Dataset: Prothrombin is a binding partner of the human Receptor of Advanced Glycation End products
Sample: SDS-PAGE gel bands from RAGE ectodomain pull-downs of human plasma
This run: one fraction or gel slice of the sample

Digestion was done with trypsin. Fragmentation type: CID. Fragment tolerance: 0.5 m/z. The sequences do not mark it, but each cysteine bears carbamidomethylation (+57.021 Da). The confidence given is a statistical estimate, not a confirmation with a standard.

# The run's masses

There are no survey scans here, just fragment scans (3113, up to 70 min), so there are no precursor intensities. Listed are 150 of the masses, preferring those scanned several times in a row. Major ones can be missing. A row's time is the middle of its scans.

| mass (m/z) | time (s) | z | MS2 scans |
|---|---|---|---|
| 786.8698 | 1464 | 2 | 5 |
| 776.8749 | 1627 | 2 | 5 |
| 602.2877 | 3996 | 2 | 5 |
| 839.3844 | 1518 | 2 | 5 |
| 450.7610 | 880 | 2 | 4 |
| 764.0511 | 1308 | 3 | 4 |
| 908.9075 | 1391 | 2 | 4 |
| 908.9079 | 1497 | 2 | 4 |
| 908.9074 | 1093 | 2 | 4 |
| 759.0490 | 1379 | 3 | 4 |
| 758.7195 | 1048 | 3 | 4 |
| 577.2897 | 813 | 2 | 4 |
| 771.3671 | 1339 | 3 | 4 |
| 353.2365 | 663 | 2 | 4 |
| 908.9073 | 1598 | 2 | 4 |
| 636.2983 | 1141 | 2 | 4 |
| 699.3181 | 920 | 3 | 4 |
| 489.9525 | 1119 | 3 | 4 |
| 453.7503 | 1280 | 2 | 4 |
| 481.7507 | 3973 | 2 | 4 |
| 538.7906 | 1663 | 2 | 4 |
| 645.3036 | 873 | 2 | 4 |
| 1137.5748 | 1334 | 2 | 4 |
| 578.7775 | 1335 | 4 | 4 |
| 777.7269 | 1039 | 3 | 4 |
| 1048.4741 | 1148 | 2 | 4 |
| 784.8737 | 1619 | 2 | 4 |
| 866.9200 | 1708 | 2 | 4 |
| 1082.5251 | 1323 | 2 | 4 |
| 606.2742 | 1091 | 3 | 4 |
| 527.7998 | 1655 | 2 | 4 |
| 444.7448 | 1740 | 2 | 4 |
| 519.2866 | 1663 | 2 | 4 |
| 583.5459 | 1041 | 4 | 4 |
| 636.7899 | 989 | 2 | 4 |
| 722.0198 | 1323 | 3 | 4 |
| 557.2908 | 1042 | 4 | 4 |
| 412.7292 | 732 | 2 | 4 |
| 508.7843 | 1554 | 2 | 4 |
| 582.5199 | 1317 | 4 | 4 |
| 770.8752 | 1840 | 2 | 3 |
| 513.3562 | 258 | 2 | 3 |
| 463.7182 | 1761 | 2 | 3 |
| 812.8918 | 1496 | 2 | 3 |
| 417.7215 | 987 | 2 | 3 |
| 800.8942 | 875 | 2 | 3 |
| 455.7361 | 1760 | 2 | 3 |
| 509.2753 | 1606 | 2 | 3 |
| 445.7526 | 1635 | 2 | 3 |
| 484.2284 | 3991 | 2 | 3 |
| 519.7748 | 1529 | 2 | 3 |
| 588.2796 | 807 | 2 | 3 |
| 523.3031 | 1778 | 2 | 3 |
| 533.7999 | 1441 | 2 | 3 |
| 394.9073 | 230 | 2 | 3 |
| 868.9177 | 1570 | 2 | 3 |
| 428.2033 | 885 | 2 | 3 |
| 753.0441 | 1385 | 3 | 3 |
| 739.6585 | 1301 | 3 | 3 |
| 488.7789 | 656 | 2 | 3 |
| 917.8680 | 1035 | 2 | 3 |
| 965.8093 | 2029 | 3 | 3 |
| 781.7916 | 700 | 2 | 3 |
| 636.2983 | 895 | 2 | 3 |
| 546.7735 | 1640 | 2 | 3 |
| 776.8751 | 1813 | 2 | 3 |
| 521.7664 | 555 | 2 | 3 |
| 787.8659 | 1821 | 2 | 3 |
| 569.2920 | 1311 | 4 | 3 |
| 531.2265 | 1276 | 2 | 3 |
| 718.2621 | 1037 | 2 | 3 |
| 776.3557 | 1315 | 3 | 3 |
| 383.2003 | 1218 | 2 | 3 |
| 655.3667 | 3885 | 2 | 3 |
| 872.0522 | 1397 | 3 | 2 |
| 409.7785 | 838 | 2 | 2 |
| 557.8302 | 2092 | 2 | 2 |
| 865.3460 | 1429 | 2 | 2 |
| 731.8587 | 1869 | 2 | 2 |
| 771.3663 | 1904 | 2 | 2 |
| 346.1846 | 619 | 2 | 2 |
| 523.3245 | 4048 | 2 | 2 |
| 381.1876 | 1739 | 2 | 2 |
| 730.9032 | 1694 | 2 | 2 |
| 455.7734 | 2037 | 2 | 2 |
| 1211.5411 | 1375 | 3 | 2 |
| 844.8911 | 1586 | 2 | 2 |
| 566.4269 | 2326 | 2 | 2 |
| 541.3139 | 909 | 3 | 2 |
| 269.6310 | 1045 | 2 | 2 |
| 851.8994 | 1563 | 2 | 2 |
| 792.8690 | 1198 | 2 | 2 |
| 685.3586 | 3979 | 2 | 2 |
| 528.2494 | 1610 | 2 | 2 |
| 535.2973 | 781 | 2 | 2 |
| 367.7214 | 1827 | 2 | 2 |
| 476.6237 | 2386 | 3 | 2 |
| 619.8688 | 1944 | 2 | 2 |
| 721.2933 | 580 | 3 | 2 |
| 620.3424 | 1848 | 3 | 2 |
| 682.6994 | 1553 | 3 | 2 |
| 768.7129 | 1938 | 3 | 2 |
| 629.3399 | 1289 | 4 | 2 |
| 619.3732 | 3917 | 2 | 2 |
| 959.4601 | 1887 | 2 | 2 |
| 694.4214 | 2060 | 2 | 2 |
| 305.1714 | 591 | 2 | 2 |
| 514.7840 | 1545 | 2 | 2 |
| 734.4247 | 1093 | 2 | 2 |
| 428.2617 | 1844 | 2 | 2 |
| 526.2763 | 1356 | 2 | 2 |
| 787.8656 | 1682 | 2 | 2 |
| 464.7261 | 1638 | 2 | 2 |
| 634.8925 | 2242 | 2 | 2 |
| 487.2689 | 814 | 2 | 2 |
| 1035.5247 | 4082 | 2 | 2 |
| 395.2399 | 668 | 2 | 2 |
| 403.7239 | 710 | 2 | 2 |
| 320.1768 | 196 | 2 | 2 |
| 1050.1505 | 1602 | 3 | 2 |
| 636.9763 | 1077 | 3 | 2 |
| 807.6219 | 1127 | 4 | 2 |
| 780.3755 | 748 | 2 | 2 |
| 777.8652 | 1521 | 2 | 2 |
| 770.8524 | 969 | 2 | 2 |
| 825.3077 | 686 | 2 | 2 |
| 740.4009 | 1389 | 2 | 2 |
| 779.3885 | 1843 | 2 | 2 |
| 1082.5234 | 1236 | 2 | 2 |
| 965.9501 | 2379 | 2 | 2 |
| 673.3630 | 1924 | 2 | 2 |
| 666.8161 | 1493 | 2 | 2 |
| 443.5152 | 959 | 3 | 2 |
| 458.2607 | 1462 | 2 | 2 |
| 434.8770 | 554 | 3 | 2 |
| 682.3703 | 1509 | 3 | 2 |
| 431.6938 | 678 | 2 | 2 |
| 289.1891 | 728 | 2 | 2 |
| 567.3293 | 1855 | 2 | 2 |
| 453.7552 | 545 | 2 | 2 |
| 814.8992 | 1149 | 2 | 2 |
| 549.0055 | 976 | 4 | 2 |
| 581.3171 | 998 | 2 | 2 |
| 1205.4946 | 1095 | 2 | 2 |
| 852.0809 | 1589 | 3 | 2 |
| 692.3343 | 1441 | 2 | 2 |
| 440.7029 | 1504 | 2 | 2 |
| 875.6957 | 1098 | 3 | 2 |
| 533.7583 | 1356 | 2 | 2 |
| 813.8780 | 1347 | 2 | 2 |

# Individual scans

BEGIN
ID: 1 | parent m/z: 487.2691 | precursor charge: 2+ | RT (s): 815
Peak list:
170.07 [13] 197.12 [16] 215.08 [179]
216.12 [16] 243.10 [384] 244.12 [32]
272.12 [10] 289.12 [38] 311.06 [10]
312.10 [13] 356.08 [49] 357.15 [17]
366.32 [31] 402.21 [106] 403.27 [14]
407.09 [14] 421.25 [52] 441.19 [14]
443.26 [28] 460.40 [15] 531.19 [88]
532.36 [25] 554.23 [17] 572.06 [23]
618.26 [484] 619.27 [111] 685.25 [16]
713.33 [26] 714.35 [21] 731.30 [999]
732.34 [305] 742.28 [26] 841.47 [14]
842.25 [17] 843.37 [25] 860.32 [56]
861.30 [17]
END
Sequence: IEISELNR
Chance of being right: 99%
Fragment annotation:
ion	m/z
a2	215.08
b2	243.10
y2	289.12
b3	356.08
b3 M+1	357.15
y6^2+	366.32
y3	402.21
y3 M+1	403.27
b4	443.26
y4	531.19
y4 M+1	532.36
b5-H2O	554.23
y5	618.26
y5 M+1	619.27
y6-H2O	713.33
y6	731.30
y6 M+1	732.34
y7-NH3	843.37
y7	860.32
y7 M+1	861.30

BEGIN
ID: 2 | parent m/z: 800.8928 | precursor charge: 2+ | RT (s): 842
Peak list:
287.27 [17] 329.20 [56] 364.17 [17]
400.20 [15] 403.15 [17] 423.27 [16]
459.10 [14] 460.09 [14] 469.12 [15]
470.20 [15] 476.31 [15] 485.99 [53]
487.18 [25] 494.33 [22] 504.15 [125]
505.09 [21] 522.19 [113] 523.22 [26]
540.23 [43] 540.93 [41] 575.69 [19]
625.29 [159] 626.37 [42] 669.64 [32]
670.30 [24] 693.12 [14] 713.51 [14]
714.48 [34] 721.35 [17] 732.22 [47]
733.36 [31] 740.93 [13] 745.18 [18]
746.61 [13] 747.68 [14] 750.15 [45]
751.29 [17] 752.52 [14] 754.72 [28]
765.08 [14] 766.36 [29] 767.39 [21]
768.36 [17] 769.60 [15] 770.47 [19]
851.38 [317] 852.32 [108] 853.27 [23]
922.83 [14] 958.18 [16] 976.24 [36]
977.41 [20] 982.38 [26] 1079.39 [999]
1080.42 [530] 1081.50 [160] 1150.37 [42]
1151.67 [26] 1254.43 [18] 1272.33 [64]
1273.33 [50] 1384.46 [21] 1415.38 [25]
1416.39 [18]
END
Sequence: YVTSAPMPEPQAPGR
Chance of being right: 99%
Fragment annotation:
ion	m/z
y3	329.20
a5	494.33
b5-H2O	504.15
b5-H2O M+1	505.09
b5	522.19
b5 M+1	523.22
y10^2+	540.23
y6	625.29
y6 M+1	626.37
y13^2+	669.64
b7-H2O	732.22
b7	750.15
b7 M+1	751.29
y8	851.38
y8 M+1	852.32
b9	976.24
b9 M+1	977.41
y9	982.38
y10	1079.39
y10 M+1	1080.42
y11	1150.37
b12	1272.33
b12 M+1	1273.33

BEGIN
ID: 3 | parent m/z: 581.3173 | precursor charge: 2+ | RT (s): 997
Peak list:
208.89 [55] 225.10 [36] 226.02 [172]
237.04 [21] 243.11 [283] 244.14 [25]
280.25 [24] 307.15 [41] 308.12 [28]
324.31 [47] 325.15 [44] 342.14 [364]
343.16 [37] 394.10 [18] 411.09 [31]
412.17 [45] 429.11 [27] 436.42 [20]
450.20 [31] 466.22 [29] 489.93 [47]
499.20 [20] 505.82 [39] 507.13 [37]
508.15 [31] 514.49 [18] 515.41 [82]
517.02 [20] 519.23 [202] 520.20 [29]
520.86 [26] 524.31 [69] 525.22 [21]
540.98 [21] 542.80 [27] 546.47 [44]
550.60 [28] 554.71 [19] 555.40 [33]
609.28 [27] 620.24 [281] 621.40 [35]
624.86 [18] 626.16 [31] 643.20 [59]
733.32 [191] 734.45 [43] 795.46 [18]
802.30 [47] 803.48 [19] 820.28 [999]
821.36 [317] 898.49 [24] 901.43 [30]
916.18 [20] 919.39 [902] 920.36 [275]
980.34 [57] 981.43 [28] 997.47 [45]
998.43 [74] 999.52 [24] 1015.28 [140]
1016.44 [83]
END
Sequence: NQVSLTCLVK
Chance of being right: 99%
Fragment annotation:
ion	m/z
b2-H2O	225.10
b2-NH3	226.02
b2	243.11
b3	342.14
b4-H2O	411.09
b4-NH3	412.17
b4	429.11
y9-H2O^2+	515.41
y4	519.23
y4 M+1	520.20
y5	620.24
y5 M+1	621.40
b6-NH3	626.16
b6	643.20
y6	733.32
y6 M+1	734.45
y7-H2O	802.30
y7-H2O M+1	803.48
y7	820.28
y7 M+1	821.36
y8-H2O	901.43
y8	919.39
y8 M+1	920.36
b9-H2O	997.47
b9-NH3	998.43
b9-NH3 M+1	999.52
b9	1015.28
b9 M+1	1016.44

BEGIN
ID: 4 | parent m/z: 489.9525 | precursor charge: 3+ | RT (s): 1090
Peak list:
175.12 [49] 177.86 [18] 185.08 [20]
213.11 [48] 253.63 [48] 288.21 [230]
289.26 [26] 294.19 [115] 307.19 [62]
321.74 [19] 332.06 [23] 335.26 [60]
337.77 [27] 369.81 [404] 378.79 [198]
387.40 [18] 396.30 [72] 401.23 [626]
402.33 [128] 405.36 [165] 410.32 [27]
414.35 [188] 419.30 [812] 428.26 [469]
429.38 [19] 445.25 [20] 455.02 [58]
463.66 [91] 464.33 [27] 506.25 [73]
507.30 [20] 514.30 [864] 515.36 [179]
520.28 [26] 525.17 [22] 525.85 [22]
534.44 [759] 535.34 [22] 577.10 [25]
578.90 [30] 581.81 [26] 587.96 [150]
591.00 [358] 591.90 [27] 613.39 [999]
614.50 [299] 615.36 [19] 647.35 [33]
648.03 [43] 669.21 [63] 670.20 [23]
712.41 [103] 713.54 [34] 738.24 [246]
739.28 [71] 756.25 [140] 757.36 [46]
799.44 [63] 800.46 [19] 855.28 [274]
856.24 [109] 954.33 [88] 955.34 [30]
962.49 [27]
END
Sequence: RHPDYSVVLLLR
Chance of being right: 99%
Fragment annotation:
ion	m/z
y1	175.12
b4^2+	253.63
y2	288.21
b2	294.19
y5^2+	307.19
b5^2+	335.26
b6-H2O^2+	369.81
b6^2+	378.79
y3	401.23
y3 M+1	402.33
b7-H2O^2+	419.30
b7^2+	428.26
b4	506.25
b4 M+1	507.30
y4	514.30
y4 M+1	515.36
b9^2+	534.44
b10-H2O^2+	581.81
y10^2+	587.96
b10^2+	591.00
y5	613.39
y5 M+1	614.50
b5	669.21
b5 M+1	670.20
y6	712.41
y6 M+1	713.54
b6-H2O	738.24
b6	756.25
b6 M+1	757.36
y7	799.44
y7 M+1	800.46
b7	855.28
b7 M+1	856.24
b8	954.33
b8 M+1	955.34
y8	962.49

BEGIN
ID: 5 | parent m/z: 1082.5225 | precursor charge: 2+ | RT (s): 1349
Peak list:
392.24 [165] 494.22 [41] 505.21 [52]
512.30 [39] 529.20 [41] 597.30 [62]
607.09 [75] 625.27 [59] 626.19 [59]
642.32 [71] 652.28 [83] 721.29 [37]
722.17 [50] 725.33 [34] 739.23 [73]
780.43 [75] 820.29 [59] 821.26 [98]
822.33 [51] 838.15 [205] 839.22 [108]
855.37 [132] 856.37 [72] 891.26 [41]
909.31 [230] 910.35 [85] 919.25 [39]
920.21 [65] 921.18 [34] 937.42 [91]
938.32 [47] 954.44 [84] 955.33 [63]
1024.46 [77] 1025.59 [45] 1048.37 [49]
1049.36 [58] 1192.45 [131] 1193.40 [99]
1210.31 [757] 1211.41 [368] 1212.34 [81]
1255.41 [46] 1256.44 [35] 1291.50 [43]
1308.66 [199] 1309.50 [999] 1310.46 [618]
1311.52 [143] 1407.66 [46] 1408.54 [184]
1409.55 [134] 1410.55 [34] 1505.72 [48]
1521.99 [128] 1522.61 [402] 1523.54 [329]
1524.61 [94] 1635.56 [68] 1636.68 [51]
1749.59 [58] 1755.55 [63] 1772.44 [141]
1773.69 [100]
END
Sequence: LGEDNINVVEGN[+0.9840]EQFISASK
Chance of being right: 98%
Fragment annotation:
ion	m/z
y4	392.24
y5	505.21
b5	529.20
b6-NH3	625.27
b6	642.32
y6	652.28
b7-NH3	739.23
y7	780.43
b8-NH3	838.15
b8-NH3 M+1	839.22
b8	855.37
b8 M+1	856.37
y8-H2O	891.26
y8	909.31
y8 M+1	910.35
b9-NH3	937.42
b9-NH3 M+1	938.32
b9	954.44
b9 M+1	955.33
y9	1024.46
y9 M+1	1025.59
y11-H2O	1192.45
y11-H2O M+1	1193.40
y11	1210.31
y11 M+1	1211.41
b12	1255.41
b12 M+1	1256.44
y12-H2O	1291.50
y12	1309.50
y12 M+1	1310.46
y13	1408.54
y13 M+1	1409.55
y14-NH3	1505.72
y14	1522.61
y14 M+1	1523.54
y15	1635.56
y15 M+1	1636.68
y16	1749.59
b16-NH3	1755.55
b16	1772.44

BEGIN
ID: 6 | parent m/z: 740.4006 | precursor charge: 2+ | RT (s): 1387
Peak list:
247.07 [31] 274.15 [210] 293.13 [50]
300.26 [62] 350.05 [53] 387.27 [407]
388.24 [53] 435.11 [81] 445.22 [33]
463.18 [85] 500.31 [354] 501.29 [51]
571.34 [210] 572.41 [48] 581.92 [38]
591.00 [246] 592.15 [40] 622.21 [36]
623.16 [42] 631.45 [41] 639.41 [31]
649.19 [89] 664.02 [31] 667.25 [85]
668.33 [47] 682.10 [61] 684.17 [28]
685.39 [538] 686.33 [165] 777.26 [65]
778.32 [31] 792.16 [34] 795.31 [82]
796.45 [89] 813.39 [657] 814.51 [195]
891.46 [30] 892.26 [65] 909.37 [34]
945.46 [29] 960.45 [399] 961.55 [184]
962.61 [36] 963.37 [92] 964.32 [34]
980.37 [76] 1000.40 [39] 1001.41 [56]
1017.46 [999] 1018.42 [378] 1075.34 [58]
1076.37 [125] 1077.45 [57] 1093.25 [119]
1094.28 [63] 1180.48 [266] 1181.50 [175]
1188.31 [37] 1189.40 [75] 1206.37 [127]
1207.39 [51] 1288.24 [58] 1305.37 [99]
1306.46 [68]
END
Sequence: LGEYGFQNALIVR
Chance of being right: 99%
Fragment annotation:
ion	m/z
y2	274.15
b3	300.26
y3	387.27
y3 M+1	388.24
a4	435.11
b4-H2O	445.22
b4	463.18
y4	500.31
y4 M+1	501.29
y5	571.34
y5 M+1	572.41
y10^2+	591.00
b6-H2O	649.19
b6	667.25
y6	685.39
y6 M+1	686.33
b7-H2O	777.26
b7	795.31
y7-NH3	796.45
y7	813.39
y7 M+1	814.51
b8-H2O	891.46
b8-NH3	892.26
b8	909.37
y8	960.45
y8 M+1	961.55
b9-NH3	963.37
b9-NH3 M+1	964.32
b9	980.37
y9	1017.46
y9 M+1	1018.42
b10-H2O	1075.34
b10-NH3	1076.37
b10-NH3 M+1	1077.45
b10	1093.25
b10 M+1	1094.28
y10	1180.48
y10 M+1	1181.50
b11-NH3	1189.40
b11	1206.37
b11 M+1	1207.39

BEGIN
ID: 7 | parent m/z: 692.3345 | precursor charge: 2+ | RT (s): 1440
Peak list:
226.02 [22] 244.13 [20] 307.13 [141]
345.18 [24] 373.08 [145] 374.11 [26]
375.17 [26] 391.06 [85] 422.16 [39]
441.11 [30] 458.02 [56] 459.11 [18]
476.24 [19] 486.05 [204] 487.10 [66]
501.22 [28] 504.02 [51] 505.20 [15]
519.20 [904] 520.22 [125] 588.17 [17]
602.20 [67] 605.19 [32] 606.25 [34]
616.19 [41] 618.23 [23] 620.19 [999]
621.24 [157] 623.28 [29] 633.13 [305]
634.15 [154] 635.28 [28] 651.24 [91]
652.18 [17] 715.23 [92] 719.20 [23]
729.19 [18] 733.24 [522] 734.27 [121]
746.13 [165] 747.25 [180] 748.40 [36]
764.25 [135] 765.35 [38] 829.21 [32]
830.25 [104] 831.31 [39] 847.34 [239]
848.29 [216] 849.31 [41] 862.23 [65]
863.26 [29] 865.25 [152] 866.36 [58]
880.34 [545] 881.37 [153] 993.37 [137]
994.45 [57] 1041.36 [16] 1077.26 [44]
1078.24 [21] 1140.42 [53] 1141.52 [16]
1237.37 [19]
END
Sequence: ENFLFLTPDCK
Chance of being right: 99%
Fragment annotation:
ion	m/z
b2-H2O	226.02
y2	307.13
b3-H2O	373.08
b3	391.06
y3	422.16
b4-H2O	486.05
y4-H2O	501.22
b4	504.02
b4 M+1	505.20
y4	519.20
y4 M+1	520.22
y5-H2O	602.20
y5	620.19
y5 M+1	621.24
a5	623.28
b5-H2O	633.13
b5-H2O M+1	634.15
b5	651.24
b5 M+1	652.18
y6-H2O	715.23
y6	733.24
y6 M+1	734.27
b6-NH3	747.25
b6-NH3 M+1	748.40
b6	764.25
b6 M+1	765.35
b7-H2O	847.34
y7-H2O	862.23
b7	865.25
b7 M+1	866.36
y7	880.34
y7 M+1	881.37
y8	993.37
y8 M+1	994.45
y9	1140.42
y9 M+1	1141.52

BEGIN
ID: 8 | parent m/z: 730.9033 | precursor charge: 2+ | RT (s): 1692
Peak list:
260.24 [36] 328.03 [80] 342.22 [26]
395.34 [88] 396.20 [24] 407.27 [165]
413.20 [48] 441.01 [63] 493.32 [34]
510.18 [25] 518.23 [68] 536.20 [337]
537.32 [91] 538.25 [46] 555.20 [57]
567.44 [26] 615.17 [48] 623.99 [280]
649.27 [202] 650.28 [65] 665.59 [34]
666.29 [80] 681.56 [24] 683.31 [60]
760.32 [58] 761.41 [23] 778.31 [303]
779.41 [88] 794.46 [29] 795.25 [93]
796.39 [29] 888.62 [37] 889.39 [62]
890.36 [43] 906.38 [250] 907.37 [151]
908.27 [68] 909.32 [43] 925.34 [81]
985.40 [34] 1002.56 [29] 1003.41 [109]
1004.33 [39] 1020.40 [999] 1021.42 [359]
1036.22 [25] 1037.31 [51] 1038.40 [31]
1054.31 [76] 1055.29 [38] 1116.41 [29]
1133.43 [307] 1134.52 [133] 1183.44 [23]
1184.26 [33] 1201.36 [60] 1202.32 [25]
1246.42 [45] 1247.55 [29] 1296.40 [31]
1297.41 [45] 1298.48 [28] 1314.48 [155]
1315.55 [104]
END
Sequence: VDLLNQEIEFLK
Chance of being right: 99%
Fragment annotation:
ion	m/z
b3	328.03
y3	407.27
a4	413.20
b4	441.01
y4-H2O	518.23
y4	536.20
y4 M+1	537.32
b5	555.20
y10^2+	623.99
y5	649.27
y5 M+1	650.28
b6-NH3	666.29
b6	683.31
y6-H2O	760.32
y6-H2O M+1	761.41
y6	778.31
y6 M+1	779.41
b7-NH3	795.25
b7-NH3 M+1	796.39
y7-NH3	889.39
y7-NH3 M+1	890.36
y7	906.38
b8	925.34
y8-NH3	1003.41
y8-NH3 M+1	1004.33
y8	1020.40
y8 M+1	1021.42
b9-NH3	1037.31
b9-NH3 M+1	1038.40
b9	1054.31
b9 M+1	1055.29
y9-NH3	1116.41
y9	1133.43
y9 M+1	1134.52
b10-H2O	1183.44
b10	1201.36
b10 M+1	1202.32
b11	1314.48
b11 M+1	1315.55

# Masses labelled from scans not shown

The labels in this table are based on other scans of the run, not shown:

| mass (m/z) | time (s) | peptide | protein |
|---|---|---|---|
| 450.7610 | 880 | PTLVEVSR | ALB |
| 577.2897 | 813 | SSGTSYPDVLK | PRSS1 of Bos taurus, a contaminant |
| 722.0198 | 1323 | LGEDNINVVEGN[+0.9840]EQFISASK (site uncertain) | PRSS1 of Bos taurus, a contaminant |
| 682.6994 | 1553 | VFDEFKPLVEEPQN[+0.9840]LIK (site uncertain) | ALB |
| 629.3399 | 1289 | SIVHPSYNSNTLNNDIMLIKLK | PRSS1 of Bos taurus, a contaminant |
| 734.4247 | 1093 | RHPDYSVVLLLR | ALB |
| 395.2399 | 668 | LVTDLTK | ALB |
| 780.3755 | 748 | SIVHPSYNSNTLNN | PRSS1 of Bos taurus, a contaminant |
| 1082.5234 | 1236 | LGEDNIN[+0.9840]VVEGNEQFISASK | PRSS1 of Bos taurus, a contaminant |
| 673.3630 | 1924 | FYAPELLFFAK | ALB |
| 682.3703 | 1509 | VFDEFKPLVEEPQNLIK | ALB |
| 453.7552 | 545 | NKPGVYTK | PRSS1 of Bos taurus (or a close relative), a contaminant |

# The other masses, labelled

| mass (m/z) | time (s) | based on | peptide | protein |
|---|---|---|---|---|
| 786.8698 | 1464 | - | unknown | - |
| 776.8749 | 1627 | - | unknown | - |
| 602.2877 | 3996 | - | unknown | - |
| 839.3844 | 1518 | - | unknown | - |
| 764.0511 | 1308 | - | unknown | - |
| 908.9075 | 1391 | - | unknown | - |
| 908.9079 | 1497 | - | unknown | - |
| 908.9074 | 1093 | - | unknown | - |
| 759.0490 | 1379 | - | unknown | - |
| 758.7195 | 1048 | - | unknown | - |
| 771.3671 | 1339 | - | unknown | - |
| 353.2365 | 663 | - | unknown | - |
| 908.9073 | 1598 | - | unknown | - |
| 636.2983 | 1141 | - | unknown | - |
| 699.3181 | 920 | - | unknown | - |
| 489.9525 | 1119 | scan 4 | RHPDYSVVLLLR | ALB |
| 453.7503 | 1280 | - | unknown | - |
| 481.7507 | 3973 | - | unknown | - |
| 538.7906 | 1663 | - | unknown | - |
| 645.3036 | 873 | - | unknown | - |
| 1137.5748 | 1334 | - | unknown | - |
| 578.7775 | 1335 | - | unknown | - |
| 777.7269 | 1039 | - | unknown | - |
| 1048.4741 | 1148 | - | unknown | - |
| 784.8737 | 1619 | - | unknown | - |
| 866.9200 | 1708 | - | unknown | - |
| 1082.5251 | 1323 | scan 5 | LGEDNINVVEGN[+0.9840]EQFISASK | PRSS1 of Bos taurus, a contaminant |
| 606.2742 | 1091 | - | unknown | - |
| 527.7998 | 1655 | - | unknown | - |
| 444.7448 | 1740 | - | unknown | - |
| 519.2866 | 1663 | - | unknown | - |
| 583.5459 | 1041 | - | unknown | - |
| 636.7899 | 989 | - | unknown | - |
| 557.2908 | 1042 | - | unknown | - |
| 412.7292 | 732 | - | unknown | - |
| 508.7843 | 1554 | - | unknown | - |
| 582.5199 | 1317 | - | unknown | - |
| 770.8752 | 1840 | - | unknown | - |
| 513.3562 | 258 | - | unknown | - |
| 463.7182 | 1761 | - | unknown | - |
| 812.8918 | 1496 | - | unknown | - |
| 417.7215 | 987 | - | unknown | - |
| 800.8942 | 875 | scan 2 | YVTSAPMPEPQAPGR | IGHM (or a close relative) |
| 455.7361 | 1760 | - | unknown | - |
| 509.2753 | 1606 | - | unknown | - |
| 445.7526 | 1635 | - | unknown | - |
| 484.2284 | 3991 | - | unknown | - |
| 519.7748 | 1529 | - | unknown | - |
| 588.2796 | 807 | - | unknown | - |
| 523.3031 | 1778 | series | likely a PEG-type polymer or detergent, in a series with steps of C2H4O | - |
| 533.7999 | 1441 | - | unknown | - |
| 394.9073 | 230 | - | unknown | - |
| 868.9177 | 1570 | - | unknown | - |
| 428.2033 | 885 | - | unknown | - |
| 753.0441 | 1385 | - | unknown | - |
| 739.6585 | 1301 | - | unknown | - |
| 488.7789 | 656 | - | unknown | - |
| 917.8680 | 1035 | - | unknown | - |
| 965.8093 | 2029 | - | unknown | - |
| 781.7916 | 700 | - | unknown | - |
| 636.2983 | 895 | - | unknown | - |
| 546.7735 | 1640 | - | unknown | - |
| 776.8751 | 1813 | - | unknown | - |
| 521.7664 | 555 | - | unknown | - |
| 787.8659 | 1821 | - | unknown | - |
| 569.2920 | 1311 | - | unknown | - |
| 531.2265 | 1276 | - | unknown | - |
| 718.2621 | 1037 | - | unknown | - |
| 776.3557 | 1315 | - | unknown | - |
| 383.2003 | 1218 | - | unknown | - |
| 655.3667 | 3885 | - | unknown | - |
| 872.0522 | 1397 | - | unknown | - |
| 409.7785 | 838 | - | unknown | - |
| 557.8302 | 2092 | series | likely a PEG-type polymer or detergent, in a series with steps of C2H4O | - |
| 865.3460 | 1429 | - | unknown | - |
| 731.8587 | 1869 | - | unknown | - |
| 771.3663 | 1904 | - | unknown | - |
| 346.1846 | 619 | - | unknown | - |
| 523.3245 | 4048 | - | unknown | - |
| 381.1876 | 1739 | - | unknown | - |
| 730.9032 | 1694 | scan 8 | VDLLNQEIEFLK | KRT2 (or a close relative), a contaminant |
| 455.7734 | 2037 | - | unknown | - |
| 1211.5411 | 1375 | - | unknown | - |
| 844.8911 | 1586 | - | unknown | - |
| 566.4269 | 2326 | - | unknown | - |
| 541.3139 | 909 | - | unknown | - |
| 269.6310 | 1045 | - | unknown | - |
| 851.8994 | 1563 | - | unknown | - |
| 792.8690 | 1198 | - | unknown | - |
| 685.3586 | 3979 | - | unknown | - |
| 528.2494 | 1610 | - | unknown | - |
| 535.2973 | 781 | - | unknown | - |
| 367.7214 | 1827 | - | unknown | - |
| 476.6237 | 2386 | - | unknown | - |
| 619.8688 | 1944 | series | likely a PEG-type polymer or detergent, in a series with steps of C2H4O | - |
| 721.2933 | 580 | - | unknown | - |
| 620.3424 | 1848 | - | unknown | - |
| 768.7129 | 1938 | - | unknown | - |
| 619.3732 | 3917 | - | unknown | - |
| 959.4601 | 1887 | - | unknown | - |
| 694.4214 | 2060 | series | likely a PEG-type polymer or detergent, in a series with steps of C2H4O | - |
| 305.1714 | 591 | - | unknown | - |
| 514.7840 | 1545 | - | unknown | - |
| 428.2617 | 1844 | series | likely a PEG-type polymer or detergent, in a series with steps of C2H4O | - |
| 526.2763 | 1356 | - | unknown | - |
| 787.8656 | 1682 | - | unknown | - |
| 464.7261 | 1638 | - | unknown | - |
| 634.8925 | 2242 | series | likely a PEG-type polymer or detergent, in a series with steps of C2H4O | - |
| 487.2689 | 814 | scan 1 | IEISELNR | KRT1 (or a close relative), a contaminant |
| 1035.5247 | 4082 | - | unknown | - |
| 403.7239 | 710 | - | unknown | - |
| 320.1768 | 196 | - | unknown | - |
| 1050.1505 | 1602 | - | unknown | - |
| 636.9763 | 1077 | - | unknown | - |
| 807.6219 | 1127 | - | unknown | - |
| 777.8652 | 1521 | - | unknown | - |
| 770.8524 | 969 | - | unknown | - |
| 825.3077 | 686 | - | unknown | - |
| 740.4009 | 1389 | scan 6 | LGEYGFQNALIVR | ALB of Bos taurus, a contaminant |
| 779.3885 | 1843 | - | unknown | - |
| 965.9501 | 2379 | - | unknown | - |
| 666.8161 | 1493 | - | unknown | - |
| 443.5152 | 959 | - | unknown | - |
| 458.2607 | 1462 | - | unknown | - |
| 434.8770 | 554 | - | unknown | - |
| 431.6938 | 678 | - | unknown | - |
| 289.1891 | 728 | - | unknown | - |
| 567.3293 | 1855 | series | likely a PEG-type polymer or detergent, in a series with steps of C2H4O | - |
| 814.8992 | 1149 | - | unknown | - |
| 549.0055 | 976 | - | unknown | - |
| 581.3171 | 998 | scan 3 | NQVSLTCLVK | Immunoglobulin gamma-1 heavy chain (P0DOX5) (or a close relative) |
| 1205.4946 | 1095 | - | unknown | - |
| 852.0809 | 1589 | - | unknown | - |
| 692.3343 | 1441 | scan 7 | ENFLFLTPDCK | KNG1 |
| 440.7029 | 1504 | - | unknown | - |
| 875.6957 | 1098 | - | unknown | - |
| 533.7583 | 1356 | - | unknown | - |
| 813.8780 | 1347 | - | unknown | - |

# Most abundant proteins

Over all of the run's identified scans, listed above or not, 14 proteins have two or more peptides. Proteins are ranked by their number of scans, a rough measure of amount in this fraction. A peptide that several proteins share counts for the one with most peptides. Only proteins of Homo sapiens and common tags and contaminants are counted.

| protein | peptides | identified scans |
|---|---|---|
| Albumin (ALB, P02768) | 70 | 193 |
| Serine protease 1 (PRSS1, P00760, Bos taurus), a common contaminant | 42 | 135 |
| Kininogen-1 (KNG1, P01042) | 23 | 52 |
| Keratin, type II cytoskeletal 1 (KRT1, P04264), a common contaminant | 25 | 44 |
| Keratin, type I cytoskeletal 9 (KRT9, P35527), a common contaminant | 14 | 39 |
| Albumin (ALB, P02769, Bos taurus), a common contaminant | 7 | 12 |
| Immunoglobulin heavy constant mu (IGHM, P01871) (or a close relative) | 7 | 11 |
| Immunoglobulin gamma-1 heavy chain (P0DOX5) (or a close relative) | 6 | 11 |
| Alpha-1-antitrypsin (SERPINA1, P01009) | 6 | 9 |
| Keratin, type II cytoskeletal 2 epidermal (KRT2, P35908), a common contaminant | 6 | 9 |
| Immunoglobulin heavy constant alpha 1 (IGHA1, P01876) | 4 | 8 |
| Keratin, type I cytoskeletal 10 (KRT10, P13645), a common contaminant | 4 | 6 |
| Keratin, type II cytoskeletal 73 (KRT73, Q86Y46) (or a close relative), a common contaminant | 2 | 4 |
| Fibrinogen alpha chain (FGA, P02671) | 2 | 4 |